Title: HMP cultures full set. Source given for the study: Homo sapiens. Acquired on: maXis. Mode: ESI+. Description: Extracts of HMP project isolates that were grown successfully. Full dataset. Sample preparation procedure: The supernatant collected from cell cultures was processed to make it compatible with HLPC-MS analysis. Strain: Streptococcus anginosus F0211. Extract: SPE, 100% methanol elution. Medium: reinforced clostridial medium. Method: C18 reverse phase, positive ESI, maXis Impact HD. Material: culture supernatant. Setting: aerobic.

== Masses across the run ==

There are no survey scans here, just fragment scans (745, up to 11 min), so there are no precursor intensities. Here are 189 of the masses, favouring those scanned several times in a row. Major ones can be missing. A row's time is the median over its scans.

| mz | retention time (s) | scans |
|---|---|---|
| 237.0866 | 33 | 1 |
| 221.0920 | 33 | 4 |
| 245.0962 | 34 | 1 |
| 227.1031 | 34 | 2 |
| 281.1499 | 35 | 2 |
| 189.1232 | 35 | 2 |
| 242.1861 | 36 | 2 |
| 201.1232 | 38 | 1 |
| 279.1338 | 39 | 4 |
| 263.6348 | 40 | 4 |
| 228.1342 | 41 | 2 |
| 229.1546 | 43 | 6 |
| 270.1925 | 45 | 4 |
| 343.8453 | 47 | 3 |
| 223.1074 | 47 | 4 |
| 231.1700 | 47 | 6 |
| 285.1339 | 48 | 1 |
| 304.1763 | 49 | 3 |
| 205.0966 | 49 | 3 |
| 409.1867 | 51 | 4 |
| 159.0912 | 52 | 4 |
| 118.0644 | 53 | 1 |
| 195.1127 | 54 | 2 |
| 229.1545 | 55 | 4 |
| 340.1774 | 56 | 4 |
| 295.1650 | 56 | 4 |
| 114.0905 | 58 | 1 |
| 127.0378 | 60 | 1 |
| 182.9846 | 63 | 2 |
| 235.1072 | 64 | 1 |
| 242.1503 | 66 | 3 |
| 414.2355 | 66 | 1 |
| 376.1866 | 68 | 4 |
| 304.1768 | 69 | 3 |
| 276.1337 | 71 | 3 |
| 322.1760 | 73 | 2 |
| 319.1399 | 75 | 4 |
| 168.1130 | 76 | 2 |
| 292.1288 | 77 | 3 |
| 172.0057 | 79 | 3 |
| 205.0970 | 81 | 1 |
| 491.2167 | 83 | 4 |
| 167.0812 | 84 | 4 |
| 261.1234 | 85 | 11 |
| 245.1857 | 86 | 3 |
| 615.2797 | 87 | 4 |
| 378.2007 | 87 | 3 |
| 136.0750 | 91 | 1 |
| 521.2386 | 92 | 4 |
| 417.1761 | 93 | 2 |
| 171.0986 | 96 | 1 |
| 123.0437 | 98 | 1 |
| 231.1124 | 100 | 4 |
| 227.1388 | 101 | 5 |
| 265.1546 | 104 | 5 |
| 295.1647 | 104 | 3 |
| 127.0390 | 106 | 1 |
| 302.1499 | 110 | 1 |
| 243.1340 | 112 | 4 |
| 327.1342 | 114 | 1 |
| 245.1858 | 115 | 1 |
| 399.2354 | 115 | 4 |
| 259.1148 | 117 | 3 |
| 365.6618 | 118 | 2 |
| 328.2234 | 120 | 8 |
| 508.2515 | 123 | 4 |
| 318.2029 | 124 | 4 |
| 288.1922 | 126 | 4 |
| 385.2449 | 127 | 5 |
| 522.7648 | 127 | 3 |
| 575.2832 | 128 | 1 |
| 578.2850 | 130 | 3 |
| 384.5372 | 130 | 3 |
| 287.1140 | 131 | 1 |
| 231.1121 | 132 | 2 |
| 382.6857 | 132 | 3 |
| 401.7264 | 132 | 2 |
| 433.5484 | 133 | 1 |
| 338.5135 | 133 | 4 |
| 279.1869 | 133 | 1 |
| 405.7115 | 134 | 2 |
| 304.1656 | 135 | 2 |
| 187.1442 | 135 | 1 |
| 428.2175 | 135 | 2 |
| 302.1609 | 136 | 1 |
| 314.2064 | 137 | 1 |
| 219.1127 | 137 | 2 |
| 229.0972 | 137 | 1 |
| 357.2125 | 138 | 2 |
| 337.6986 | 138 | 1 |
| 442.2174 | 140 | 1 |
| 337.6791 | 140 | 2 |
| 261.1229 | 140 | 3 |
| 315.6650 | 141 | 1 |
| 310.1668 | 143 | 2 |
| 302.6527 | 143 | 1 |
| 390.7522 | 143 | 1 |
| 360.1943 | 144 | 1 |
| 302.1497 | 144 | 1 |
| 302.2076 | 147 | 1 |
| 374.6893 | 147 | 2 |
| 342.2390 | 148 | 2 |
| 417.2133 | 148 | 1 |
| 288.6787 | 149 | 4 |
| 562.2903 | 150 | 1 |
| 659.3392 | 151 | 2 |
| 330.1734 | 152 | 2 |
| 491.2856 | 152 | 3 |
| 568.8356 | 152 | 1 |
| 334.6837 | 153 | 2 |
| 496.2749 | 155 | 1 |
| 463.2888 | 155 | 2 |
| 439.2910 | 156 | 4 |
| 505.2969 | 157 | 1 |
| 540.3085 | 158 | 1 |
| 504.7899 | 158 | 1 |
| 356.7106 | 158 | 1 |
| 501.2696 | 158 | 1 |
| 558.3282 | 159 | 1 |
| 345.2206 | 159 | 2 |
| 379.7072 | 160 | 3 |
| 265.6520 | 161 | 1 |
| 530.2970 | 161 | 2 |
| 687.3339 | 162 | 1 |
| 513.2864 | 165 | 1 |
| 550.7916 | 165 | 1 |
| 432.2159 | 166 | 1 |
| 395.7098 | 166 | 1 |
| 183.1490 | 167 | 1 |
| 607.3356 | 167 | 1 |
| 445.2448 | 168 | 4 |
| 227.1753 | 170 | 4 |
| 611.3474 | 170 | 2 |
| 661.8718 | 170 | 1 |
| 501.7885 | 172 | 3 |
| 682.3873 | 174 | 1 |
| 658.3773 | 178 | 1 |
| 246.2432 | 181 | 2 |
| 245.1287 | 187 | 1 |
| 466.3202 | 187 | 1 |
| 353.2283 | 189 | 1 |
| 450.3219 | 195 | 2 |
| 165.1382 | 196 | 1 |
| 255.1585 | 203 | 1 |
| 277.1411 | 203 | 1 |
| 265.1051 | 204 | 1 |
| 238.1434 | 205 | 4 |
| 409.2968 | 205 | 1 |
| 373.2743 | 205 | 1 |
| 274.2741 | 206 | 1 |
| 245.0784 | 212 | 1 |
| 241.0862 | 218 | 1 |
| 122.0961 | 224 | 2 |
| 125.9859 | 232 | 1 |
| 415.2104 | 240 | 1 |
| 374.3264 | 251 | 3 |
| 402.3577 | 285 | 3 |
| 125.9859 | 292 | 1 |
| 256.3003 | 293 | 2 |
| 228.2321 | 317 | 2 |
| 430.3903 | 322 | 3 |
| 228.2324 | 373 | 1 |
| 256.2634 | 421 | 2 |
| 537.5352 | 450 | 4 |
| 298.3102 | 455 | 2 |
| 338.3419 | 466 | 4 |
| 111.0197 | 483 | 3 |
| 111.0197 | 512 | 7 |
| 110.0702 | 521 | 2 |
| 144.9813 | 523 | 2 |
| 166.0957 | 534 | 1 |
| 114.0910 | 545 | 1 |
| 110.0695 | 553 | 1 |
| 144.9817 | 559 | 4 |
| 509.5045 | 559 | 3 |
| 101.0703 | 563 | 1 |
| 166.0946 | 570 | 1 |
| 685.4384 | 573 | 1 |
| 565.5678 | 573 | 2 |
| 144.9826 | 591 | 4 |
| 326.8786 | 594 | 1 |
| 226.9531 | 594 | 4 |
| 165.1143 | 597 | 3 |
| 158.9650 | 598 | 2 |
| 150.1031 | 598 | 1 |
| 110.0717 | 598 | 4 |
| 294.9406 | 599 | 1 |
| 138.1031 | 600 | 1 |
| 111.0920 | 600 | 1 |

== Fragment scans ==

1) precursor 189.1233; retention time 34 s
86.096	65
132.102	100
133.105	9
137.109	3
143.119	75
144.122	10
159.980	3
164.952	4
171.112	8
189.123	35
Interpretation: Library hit: Gly-Leu; C8H16N2O3; [M+H]+; C(CC(C)C)(NC(=O)CN)C(=O)O. Stereochemistry is not determined.
Peak assignments:
  m/z 86.096 C5H12N+
  m/z 132.102 C6H14NO2+
  m/z 171.112 C8H15N2O2+
  m/z 189.123 precursor

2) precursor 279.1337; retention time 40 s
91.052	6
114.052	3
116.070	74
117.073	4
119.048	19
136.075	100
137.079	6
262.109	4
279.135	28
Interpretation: [M+H]+ of tyrosyl-proline (C14H18N2O4); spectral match. NC(Cc1ccc(O)cc1)C(=O)N1CCCC1C(=O)O. Belongs to Organic acids and derivatives > Carboxylic acids and derivatives.
Peak assignments:
  m/z 116.070 C5H10NO2+ (piece *N1CCCC1C(=O)O)
  m/z 119.048 C8H7O+
  m/z 136.075 C8H10NO+ tyrosine immonium
  m/z 279.135 precursor

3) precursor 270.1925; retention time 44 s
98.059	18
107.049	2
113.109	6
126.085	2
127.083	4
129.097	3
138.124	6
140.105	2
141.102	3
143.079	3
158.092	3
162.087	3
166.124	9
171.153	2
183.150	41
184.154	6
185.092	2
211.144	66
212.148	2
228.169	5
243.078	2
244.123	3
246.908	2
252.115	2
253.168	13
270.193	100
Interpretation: Tentatively cyclo(L-Leu-Arg), CC(C)CC1NC(=O)C(CCCNC(=N)N)NC1=O or a related isomer (C12H23N5O2, [M+H]+). Estimated probability 0.59. Likely class: Carboxylic acids and derivatives.
Peak assignments:
  m/z 98.059 C5H8NO+
  m/z 141.102 C7H13N2O+
  m/z 183.150 C10H19N2O+
  m/z 211.144 C11H19N2O2+
  m/z 228.169 C11H22N3O2+
  m/z 270.193 precursor

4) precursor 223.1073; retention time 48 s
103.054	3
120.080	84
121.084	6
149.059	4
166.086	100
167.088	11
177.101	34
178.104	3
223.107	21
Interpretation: [M+H]+ of Glycyl-L-phenylalanine (C11H14N2O3); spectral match. NCC(=O)NC(Cc1ccccc1)C(=O)O. Belongs to Organic acids and derivatives / Carboxylic acids and derivatives.
Peak assignments:
  m/z 103.054 C8H7+
  m/z 149.059 C9H9O2+ (piece *C(Cc1ccccc1)C(=O)O)
  m/z 166.086 C9H12NO2+ (piece *NC(Cc1ccccc1)C(=O)O)
  m/z 177.101 C10H13N2O+
  m/z 223.107 precursor

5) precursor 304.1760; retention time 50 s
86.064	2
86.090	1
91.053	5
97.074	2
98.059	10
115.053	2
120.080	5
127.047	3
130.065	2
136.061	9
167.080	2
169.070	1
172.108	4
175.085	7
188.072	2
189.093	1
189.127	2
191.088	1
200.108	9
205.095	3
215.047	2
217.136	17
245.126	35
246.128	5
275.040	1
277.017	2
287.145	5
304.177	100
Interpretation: Likely N=C(N)NCCCC1NC(=O)C(Cc2ccccc2)NC1=O or a close isomer (C15H21N5O2, [M+H]+). Estimated probability 0.76. Likely class: Carboxylic acids and derivatives.
Peak assignments:
  m/z 91.053 C7H7+
  m/z 98.059 C5H8NO+
  m/z 115.053 C9H7+
  m/z 130.065 C9H8N+
  m/z 136.061 C5H6N5+
  m/z 169.070 C6H9N4O2+
  m/z 172.108 C7H14N3O2+
  m/z 205.095 C11H13N2O2+
  m/z 304.177 precursor

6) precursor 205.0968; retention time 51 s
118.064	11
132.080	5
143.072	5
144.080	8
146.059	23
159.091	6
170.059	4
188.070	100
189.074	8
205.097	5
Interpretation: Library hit: Tryptophan; C11H12N2O2; [M+H]+; NC(Cc1c[nH]c2ccccc12)C(=O)O. The isomer O=C(O)CNCc1c[nH]c2ccccc12 fits about as well. Compound class: Organoheterocyclic compounds > Indoles and derivatives.
Peak assignments:
  m/z 118.064 C8H8N+
  m/z 132.080 C9H10N+
  m/z 144.080 C10H10N+
  m/z 146.059 C9H8NO+
  m/z 159.091 C10H11N2+
  m/z 170.059 C11H8NO+
  m/z 188.070 C11H10NO2+
  m/z 205.097 precursor

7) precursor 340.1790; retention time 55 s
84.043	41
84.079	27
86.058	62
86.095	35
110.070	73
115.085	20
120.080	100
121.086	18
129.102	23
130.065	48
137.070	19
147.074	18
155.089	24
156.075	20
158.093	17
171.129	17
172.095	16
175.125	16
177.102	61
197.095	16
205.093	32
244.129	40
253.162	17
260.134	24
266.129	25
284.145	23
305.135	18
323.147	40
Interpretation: Tentatively Alogliptin, Cn1c(=O)cc(N2CCCC(N)C2)n(Cc2ccccc2C#N)c1=O or a related isomer (C18H21N5O2, [M+H]+). A better scan would help confirm this. Estimated probability 0.61.
Peak assignments:
  m/z 84.043 C4H6NO+
  m/z 84.079 C5H10N+
  m/z 86.095 C5H12N+
  m/z 110.070 C5H8N3+
  m/z 129.102 C6H13N2O+
  m/z 130.065 C9H8N+
  m/z 137.070 C7H9N2O+
  m/z 156.075 C6H10N3O2+
  m/z 158.093 C6H12N3O2+
  m/z 177.102 C10H13N2O+
  m/z 197.095 C14H13O+
  m/z 244.129 C13H16N4O+•
  m/z 266.129 C16H16N3O+
  m/z 323.147 C18H19N4O2+
Chance of each structure for C18H21N5O2 [M+H]+:
  Alogliptin, Cn1c(=O)cc(N2CCCC(N)C2)n(Cc2ccccc2C#N)c1=O (33%)
  not listed (67%)

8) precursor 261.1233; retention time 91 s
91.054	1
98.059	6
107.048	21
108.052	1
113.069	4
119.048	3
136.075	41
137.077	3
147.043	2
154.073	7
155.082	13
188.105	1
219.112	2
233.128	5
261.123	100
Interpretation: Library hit: cyclo(tyrosyl-prolyl); C14H16N2O3; [M+H]+; O=C1C(Cc2ccc(O)cc2)N=C(O)C2CCCN12.
Peak assignments:
  m/z 91.054 C7H7+ benzyl/tropylium
  m/z 98.059 C5H8NO+
  m/z 107.048 C7H7O+ hydroxybenzyl
  m/z 113.069 C5H9N2O+
  m/z 119.048 C8H7O+
  m/z 136.075 C8H10NO+ tyrosine immonium
  m/z 147.043 C9H7O2+
  m/z 154.073 C7H10N2O2+•
  m/z 155.082 C7H11N2O2+ (piece *C1N=C(O)C2CCCN2C1=O)
  m/z 233.128 C13H17N2O2+
  m/z 261.123 precursor

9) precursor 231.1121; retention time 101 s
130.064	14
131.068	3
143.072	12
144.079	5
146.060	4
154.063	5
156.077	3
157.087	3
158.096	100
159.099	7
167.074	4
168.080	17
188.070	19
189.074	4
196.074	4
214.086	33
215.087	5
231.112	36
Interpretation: Level 2: Tetrahydroharman-3-carboxylic acid | C13H14N2O2 | [M+H]+ | CC1NC(C(=O)O)Cc2c1[nH]c1ccccc21. Compound class: Alkaloids and derivatives / Harmala alkaloids.
Peak assignments:
  m/z 130.064 C9H8N+ indolylmethyl (quinolinium)
  m/z 143.072 C10H9N+•
  m/z 144.079 C10H10N+
  m/z 146.060 C9H8NO+
  m/z 158.096 C11H12N+
  m/z 168.080 C12H10N+
  m/z 188.070 C11H10NO2+
  m/z 196.074 C13H10NO+
  m/z 214.086 C13H12NO2+
  m/z 231.112 precursor

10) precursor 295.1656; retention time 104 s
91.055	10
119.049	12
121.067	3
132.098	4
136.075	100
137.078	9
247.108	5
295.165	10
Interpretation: Level 2: H-Tyr-Leu-OH | C15H22N2O4 | [M+H]+ | CC(C)CC(NC(=O)C(N)Cc1ccc(O)cc1)C(=O)O The isomer H-Tyr-Ile-OH (CCC(C)C(NC(=O)C(N)Cc1ccc(O)cc1)C(=O)O) fits about as well. Belongs to Organic acids and derivatives > Carboxylic acids and derivatives.
Peak assignments:
  m/z 91.055 C7H7+
  m/z 119.049 C8H7O+
  m/z 136.075 C8H10NO+
  m/z 295.165 precursor

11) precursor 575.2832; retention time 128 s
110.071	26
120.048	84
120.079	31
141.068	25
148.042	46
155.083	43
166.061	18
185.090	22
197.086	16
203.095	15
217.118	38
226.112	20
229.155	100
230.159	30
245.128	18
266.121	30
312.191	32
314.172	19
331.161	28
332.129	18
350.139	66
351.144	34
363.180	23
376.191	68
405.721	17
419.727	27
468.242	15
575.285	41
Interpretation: Tentatively NC(=O)CCC(NC(=O)C1CCCN1C(=O)C1CCCN1C(=O)C(N)Cc1ccccc1)C(=O)NC(CO)C(=O)O or a related isomer (C27H38N6O8, [M+H]+). Estimated probability 0.69. Likely class: Polypeptides. A better scan would help confirm this.
Peak assignments:
  m/z 110.071 C5H8N3+
  m/z 166.061 C7H8N3O2+
  m/z 185.090 C8H13N2O3+
  m/z 197.086 C4H13N4O5+
  m/z 226.112 C5H16N5O5+
  m/z 229.155 C11H21N2O3+
  m/z 245.128 C14H17N2O2+
  m/z 312.191 C15H26N3O4+
  m/z 332.129 C12H20N4O7+•
  m/z 376.191 C24H26NO3+
  m/z 468.242 C21H34N5O7+
  m/z 575.285 precursor

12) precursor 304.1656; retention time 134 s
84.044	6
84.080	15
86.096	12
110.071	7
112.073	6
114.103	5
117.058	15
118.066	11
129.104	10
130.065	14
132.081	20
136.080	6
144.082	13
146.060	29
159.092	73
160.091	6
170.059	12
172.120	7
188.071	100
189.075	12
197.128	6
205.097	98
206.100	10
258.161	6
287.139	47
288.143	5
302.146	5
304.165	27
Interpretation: Tentatively tryptophylvaline, CC(C)C(NC(=O)C(N)Cc1c[nH]c2ccccc12)C(=O)O or a related isomer (C16H21N3O3, [M+H]+). Estimated probability 0.54. Likely class: Carboxylic acids and derivatives.
Peak assignments:
  m/z 84.044 C4H6NO+
  m/z 84.080 C5H10N+
  m/z 86.096 C5H12N+
  m/z 110.071 C5H8N3+
  m/z 114.103 C5H12N3+
  m/z 117.058 C8H7N+•
  m/z 118.066 C8H8N+
  m/z 130.065 C9H8N+
  m/z 132.081 C9H10N+
  m/z 146.060 C9H8NO+
  m/z 159.092 C10H11N2+
  m/z 170.059 C11H8NO+
  m/z 188.071 C11H10NO2+
  m/z 197.128 C10H17N2O2+
  m/z 205.097 C11H13N2O2+
  m/z 287.139 C16H19N2O3+
  m/z 304.165 precursor

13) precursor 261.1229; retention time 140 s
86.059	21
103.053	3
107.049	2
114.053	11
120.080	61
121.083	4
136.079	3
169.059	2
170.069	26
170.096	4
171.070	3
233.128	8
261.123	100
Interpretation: Tentative: cyclo(Phe-4-Hyp) (C14H16N2O3, [M+H]+), c1(CC2NC(=O)C3CC(O)CN3C2=O)ccccc1, or a close isomer. Class: Organic acids and derivatives > Carboxylic acids and derivatives.
Peak assignments:
  m/z 103.053 C8H7+
  m/z 114.053 C5H8NO2+
  m/z 170.069 C7H10N2O3+•
  m/z 233.128 C13H17N2O2+
  m/z 261.123 precursor

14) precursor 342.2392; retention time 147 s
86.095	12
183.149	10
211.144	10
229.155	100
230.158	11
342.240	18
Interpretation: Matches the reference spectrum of diprotin A. Formula C17H31N3O4, ion [M+H]+, structure CCC(C)C(N)C(=O)N1CCCC1C(=O)NC(C(=O)O)C(C)CC. Isomers are not excluded.
Peak assignments:
  m/z 86.095 C5H12N+
  m/z 183.149 C10H19N2O+
  m/z 211.144 C11H19N2O2+
  m/z 229.155 C11H21N2O3+
  m/z 342.240 precursor

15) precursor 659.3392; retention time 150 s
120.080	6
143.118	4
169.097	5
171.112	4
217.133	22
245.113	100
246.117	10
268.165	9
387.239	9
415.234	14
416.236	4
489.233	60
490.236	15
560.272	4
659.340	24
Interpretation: Likely CC(NC(=O)C(N)C(C)C)C(=O)N1CCCC1C(=O)NC(Cc1ccccc1)C(=O)N1CCCC1C(=O)NC(CCC(=O)O)C(=O)O or a close isomer (C32H46N6O9, [M+H]+). Estimated probability 0.79. Likely class: Carboxylic acids and derivatives.
Peak assignments:
  m/z 169.097 C8H13N2O2+
  m/z 171.112 C8H15N2O2+
  m/z 217.133 C13H17N2O+
  m/z 268.165 C13H22N3O3+
  m/z 659.340 precursor

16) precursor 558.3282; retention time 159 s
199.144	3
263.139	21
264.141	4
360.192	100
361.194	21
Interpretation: Likely CC(C)C(N)C(=O)NC(C(=O)N1CCCC1C(=O)N1CCCC1C(=O)NC(Cc1ccccc1)C(=O)O)C(C)C or a close isomer (C29H43N5O6, [M+H]+). Estimated probability 0.78. Likely class: Polypeptides.
Peak assignments:
  m/z 263.139 C14H19N2O3+
  m/z 360.192 C19H26N3O4+

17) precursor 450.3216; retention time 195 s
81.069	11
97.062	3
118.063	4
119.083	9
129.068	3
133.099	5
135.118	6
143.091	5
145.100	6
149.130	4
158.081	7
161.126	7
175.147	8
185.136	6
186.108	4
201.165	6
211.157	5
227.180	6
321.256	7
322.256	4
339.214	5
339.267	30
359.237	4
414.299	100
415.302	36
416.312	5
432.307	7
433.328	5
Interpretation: Glycoursodeoxycholic acid, CC(CCC(=O)NCC(=O)O)C1CCC2C3C(O)CC4CC(O)CCC4(C)C3CCC12C or a close isomer (C26H43NO5, [M+H]+). Estimated probability 0.93. Likely class: Steroids and steroid derivatives.
Peak assignments:
  m/z 81.069 C6H9+
  m/z 145.100 C11H13+
  m/z 158.081 C7H12NO3+
  m/z 175.147 C13H19+
  m/z 227.180 C17H23+
  m/z 321.256 C24H33+
  m/z 322.256 C16H36NO5+
  m/z 339.214 C19H31O5+
  m/z 339.267 C24H35O+
  m/z 414.299 C26H40NO3+
  m/z 432.307 C26H42NO4+

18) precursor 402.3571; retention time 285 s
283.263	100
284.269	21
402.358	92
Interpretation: Likely 2-hexadecanoyloxyethyl-bis(2-hydroxyethyl)-methylazanium, CCCCCCCCCCCCCCCC(=O)OCC[N+](C)(CCO)CCO or a close isomer (C23H48NO4, [M]+). Estimated probability 0.70.
Peak assignments:
  m/z 283.263 C18H35O2+
  m/z 402.358 precursor

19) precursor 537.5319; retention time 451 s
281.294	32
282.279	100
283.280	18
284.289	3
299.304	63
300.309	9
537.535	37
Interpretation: Tentatively N-[2-(hexadecanoylamino)ethyl]hexadecanamide, CCCCCCCCCCCCCCCC(=O)NCCNC(=O)CCCCCCCCCCCCCCC or a related isomer (C34H68N2O2, [M+H]+). Estimated probability 0.68. Likely class: Fatty Acyls.
Peak assignments:
  m/z 281.294 C18H37N2+
  m/z 282.279 C18H36NO+
  m/z 299.304 C18H39N2O+
  m/z 537.535 precursor

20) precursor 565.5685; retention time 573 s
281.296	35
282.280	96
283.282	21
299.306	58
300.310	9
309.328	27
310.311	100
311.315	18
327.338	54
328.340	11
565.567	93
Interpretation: Likely N-[2-(hexadecanoylamino)ethyl]octadecanamide, CCCCCCCCCCCCCCCCCC(=O)NCCNC(=O)CCCCCCCCCCCCCCC or a close isomer (C36H72N2O2, [M+H]+). Estimated probability 0.73. Likely class: Fatty Acyls.
Peak assignments:
  m/z 281.296 C18H37N2+
  m/z 282.280 C18H36NO+
  m/z 299.306 C18H39N2O+
  m/z 309.328 C20H41N2+
  m/z 310.311 C20H40NO+
  m/z 565.567 precursor

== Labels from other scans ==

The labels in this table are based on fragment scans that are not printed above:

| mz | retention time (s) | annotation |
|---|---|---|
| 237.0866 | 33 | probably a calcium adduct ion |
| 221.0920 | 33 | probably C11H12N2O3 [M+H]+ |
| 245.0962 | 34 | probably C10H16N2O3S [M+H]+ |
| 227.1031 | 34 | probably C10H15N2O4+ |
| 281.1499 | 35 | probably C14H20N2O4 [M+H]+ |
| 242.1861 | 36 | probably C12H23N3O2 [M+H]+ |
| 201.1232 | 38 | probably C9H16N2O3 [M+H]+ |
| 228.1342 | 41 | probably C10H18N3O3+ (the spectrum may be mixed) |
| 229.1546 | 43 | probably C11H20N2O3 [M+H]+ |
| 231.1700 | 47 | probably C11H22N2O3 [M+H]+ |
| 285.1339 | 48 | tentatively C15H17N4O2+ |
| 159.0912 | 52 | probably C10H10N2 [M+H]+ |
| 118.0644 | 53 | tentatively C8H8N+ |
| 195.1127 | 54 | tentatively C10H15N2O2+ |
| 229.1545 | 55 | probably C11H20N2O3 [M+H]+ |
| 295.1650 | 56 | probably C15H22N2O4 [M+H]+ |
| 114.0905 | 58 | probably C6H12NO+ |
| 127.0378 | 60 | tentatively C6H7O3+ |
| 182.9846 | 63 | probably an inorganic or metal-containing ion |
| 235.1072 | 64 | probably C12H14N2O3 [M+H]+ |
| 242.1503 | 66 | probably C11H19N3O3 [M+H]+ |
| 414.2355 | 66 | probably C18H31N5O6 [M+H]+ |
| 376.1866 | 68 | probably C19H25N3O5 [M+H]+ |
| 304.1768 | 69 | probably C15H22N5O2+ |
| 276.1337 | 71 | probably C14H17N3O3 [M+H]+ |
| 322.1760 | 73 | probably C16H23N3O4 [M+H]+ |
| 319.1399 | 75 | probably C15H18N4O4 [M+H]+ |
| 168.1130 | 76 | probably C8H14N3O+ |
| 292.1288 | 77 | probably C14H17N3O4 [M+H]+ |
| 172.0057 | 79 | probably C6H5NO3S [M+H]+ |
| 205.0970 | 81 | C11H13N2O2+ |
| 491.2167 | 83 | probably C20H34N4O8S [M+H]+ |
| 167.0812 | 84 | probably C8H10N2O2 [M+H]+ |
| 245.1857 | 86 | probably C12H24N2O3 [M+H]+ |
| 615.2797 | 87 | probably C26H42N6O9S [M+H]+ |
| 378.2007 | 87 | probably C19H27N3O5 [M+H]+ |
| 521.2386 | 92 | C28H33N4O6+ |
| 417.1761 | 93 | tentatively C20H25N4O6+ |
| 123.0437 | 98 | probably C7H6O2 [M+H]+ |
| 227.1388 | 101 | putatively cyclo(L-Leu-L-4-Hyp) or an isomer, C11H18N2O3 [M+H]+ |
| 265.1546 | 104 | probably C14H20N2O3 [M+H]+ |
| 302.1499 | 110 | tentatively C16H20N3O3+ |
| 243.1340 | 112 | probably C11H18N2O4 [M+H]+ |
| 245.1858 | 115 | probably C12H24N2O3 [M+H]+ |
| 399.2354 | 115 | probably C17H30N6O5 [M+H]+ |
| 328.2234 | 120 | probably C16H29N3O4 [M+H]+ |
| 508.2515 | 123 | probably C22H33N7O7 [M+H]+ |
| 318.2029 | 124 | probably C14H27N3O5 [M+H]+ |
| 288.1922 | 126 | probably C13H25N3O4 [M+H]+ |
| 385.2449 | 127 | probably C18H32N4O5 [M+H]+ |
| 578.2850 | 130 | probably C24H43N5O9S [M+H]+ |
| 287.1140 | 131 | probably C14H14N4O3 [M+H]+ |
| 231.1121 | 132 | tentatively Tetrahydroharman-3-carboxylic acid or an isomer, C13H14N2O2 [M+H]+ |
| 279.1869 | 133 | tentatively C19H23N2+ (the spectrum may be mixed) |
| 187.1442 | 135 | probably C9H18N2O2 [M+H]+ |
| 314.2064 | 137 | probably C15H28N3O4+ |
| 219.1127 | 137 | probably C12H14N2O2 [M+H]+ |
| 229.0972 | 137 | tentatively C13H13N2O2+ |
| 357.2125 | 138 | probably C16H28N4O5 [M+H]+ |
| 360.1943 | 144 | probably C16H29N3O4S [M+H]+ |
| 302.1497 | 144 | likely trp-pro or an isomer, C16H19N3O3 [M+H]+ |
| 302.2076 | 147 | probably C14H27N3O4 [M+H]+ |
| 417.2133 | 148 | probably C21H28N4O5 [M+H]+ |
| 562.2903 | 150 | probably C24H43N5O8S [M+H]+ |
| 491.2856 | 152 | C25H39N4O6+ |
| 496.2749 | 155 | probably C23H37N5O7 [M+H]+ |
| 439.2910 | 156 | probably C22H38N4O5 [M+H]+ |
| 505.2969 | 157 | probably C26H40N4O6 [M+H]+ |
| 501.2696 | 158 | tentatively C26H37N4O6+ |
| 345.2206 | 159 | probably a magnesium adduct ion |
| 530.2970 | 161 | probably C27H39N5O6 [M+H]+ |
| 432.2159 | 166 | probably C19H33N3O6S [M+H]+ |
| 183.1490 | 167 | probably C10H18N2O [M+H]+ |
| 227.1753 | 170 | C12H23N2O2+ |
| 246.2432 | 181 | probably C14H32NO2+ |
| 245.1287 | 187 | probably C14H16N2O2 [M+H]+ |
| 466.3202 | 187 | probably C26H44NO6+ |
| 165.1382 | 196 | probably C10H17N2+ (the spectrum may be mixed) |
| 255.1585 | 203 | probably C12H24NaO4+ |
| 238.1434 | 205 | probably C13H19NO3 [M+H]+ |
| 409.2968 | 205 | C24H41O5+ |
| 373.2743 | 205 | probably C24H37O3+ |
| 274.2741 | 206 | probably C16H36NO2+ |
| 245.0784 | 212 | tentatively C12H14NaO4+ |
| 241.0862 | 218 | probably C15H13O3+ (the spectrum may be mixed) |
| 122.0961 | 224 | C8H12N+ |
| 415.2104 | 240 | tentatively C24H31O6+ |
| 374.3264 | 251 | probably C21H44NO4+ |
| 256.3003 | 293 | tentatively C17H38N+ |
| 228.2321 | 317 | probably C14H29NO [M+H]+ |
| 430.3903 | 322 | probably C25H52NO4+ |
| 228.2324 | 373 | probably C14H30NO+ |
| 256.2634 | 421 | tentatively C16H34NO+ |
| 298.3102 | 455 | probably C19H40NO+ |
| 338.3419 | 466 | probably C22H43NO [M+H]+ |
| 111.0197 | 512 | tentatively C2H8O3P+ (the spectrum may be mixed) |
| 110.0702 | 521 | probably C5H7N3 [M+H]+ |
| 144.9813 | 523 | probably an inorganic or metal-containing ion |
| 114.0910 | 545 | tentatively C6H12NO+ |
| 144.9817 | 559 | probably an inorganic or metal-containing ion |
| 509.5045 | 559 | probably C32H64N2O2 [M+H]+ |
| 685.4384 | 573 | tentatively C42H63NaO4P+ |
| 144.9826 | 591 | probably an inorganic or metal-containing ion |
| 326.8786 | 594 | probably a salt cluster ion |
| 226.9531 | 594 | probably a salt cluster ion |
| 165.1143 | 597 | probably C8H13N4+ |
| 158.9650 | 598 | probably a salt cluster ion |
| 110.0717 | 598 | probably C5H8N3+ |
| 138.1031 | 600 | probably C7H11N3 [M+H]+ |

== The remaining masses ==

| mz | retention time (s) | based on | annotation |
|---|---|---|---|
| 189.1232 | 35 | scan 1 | putatively Gly-Leu or an isomer, C8H16N2O3 [M+H]+ |
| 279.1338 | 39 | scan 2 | putatively tyrosyl-proline, C14H18N2O4 [M+H]+ |
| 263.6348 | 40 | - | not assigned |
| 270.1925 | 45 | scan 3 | tentatively cyclo(L-Leu-Arg) or an isomer, C12H23N5O2 [M+H]+ |
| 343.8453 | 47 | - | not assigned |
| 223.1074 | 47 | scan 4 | putatively Glycyl-L-phenylalanine, C11H14N2O3 [M+H]+ |
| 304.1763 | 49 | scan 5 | likely N=C(N)NCCCC1NC(=O)C(Cc2ccccc2)NC1=O or an isomer, C15H21N5O2 [M+H]+ |
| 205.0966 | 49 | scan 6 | putatively Tryptophan or an isomer, C11H12N2O2 [M+H]+ |
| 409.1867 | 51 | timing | probably [2M+H]+ of the molecule that gives 205.0966 (putatively Tryptophan or an isomer) |
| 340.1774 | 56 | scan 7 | tentatively Alogliptin or an isomer, C18H21N5O2 [M+H]+ |
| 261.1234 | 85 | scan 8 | putatively cyclo(tyrosyl-prolyl), C14H16N2O3 [M+H]+ |
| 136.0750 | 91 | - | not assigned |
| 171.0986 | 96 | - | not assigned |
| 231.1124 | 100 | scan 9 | putatively Tetrahydroharman-3-carboxylic acid, C13H14N2O2 [M+H]+ |
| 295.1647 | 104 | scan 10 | putatively H-Tyr-Leu-OH or an isomer, C15H22N2O4 [M+H]+ |
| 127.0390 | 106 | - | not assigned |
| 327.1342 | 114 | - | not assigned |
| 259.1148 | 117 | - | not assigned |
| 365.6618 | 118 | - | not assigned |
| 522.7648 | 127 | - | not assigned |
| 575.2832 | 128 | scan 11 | tentatively NC(=O)CCC(NC(=O)C1CCCN1C(=O)C1CCCN1C(=O)C(N)Cc1ccccc1)C(=O)NC(CO)C(=O)O or an isomer, C27H38N6O8 [M+H]+ |
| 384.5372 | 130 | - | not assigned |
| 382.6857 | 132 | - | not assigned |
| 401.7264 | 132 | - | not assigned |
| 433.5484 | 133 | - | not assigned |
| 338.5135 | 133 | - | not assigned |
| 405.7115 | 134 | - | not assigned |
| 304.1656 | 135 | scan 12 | tentatively tryptophylvaline or an isomer, C16H21N3O3 [M+H]+ |
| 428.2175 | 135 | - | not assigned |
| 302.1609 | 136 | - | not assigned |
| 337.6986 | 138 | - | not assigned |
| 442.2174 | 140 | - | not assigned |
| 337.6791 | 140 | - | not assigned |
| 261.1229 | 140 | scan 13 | tentatively cyclo(Phe-4-Hyp) or an isomer, C14H16N2O3 [M+H]+ |
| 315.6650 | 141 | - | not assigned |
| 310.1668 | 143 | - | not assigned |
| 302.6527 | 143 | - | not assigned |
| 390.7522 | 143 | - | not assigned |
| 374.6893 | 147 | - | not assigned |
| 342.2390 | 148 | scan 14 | putatively diprotin A or an isomer, C17H31N3O4 [M+H]+ |
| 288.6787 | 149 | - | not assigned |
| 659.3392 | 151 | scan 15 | likely CC(NC(=O)C(N)C(C)C)C(=O)N1CCCC1C(=O)NC(Cc1ccccc1)C(=O)N1CCCC1C(=O)NC(CCC(=O)O)C(=O)O or an isomer, C32H46N6O9 [M+H]+ |
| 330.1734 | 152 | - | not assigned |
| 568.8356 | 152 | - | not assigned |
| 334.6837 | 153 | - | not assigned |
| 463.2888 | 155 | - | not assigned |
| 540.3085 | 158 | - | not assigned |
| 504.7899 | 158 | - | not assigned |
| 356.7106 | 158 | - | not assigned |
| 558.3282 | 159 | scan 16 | likely CC(C)C(N)C(=O)NC(C(=O)N1CCCC1C(=O)N1CCCC1C(=O)NC(Cc1ccccc1)C(=O)O)C(C)C or an isomer, C29H43N5O6 [M+H]+ |
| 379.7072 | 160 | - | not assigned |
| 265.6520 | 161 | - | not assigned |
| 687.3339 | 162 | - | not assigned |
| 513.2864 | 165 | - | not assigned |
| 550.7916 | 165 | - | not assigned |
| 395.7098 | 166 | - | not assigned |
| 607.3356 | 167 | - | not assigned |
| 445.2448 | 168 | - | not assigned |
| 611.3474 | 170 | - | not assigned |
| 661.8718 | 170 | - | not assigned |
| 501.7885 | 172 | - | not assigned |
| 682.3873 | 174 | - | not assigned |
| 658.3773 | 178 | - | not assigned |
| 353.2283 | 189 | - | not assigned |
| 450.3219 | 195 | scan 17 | Glycoursodeoxycholic acid or an isomer, C26H43NO5 [M+H]+ |
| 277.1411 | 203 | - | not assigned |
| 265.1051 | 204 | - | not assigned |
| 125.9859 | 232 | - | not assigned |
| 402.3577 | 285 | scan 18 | likely 2-hexadecanoyloxyethyl-bis(2-hydroxyethyl)-methylazanium or an isomer, C23H48NO4 [M]+, usually a lab contaminant |
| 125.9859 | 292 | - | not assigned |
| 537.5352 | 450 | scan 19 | tentatively N-[2-(hexadecanoylamino)ethyl]hexadecanamide or an isomer, C34H68N2O2 [M+H]+, usually a lab contaminant |
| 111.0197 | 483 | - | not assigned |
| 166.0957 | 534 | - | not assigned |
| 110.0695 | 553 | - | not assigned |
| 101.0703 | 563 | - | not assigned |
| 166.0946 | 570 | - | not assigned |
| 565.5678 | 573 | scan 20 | likely N-[2-(hexadecanoylamino)ethyl]octadecanamide or an isomer, C36H72N2O2 [M+H]+, usually a lab contaminant |
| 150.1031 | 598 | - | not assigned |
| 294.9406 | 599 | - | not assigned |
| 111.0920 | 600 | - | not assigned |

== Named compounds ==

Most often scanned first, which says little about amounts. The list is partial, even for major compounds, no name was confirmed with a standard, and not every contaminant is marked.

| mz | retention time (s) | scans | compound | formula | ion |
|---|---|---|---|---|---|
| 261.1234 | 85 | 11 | putatively cyclo(tyrosyl-prolyl) | C14H16N2O3 | [M+H]+ |
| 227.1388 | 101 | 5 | putatively cyclo(L-Leu-L-4-Hyp) or an isomer | C11H18N2O3 | [M+H]+ |
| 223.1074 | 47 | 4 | putatively Glycyl-L-phenylalanine | C11H14N2O3 | [M+H]+ |
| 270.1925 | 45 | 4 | tentatively cyclo(L-Leu-Arg) or an isomer | C12H23N5O2 | [M+H]+ |
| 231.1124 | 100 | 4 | putatively Tetrahydroharman-3-carboxylic acid | C13H14N2O2 | [M+H]+ |
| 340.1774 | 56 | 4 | tentatively Alogliptin or an isomer | C18H21N5O2 | [M+H]+ |
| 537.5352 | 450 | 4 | tentatively N-[2-(hexadecanoylamino)ethyl]hexadecanamide or an isomer, usually a lab contaminant | C34H68N2O2 | [M+H]+ |
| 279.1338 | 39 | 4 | putatively tyrosyl-proline | C14H18N2O4 | [M+H]+ |
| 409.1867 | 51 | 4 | putatively Tryptophan or an isomer | C11H12N2O2 | probably [2M+H]+ |
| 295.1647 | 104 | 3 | putatively H-Tyr-Leu-OH or an isomer | C15H22N2O4 | [M+H]+ |
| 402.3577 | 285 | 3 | likely 2-hexadecanoyloxyethyl-bis(2-hydroxyethyl)-methylazanium or an isomer, usually a lab contaminant | C23H48NO4 | [M]+ |
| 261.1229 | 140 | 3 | tentatively cyclo(Phe-4-Hyp) or an isomer | C14H16N2O3 | [M+H]+ |
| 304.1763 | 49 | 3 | likely N=C(N)NCCCC1NC(=O)C(Cc2ccccc2)NC1=O or an isomer | C15H21N5O2 | [M+H]+ |
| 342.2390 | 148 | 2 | putatively diprotin A or an isomer | C17H31N3O4 | [M+H]+ |
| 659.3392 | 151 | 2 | likely CC(NC(=O)C(N)C(C)C)C(=O)N1CCCC1C(=O)NC(Cc1ccccc1)C(=O)N1CCCC1C(=O)NC(CCC(=O)O)C(=O)O or an isomer | C32H46N6O9 | [M+H]+ |
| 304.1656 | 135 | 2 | tentatively tryptophylvaline or an isomer | C16H21N3O3 | [M+H]+ |
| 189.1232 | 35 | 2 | putatively Gly-Leu or an isomer | C8H16N2O3 | [M+H]+ |
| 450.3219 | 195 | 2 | Glycoursodeoxycholic acid or an isomer | C26H43NO5 | [M+H]+ |
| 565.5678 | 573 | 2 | likely N-[2-(hexadecanoylamino)ethyl]octadecanamide or an isomer, usually a lab contaminant | C36H72N2O2 | [M+H]+ |
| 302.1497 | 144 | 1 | likely trp-pro or an isomer | C16H19N3O3 | [M+H]+ |
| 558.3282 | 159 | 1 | likely CC(C)C(N)C(=O)NC(C(=O)N1CCCC1C(=O)N1CCCC1C(=O)NC(Cc1ccccc1)C(=O)O)C(C)C or an isomer | C29H43N5O6 | [M+H]+ |
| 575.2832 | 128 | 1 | tentatively NC(=O)CCC(NC(=O)C1CCCN1C(=O)C1CCCN1C(=O)C(N)Cc1ccccc1)C(=O)NC(CO)C(=O)O or an isomer | C27H38N6O8 | [M+H]+ |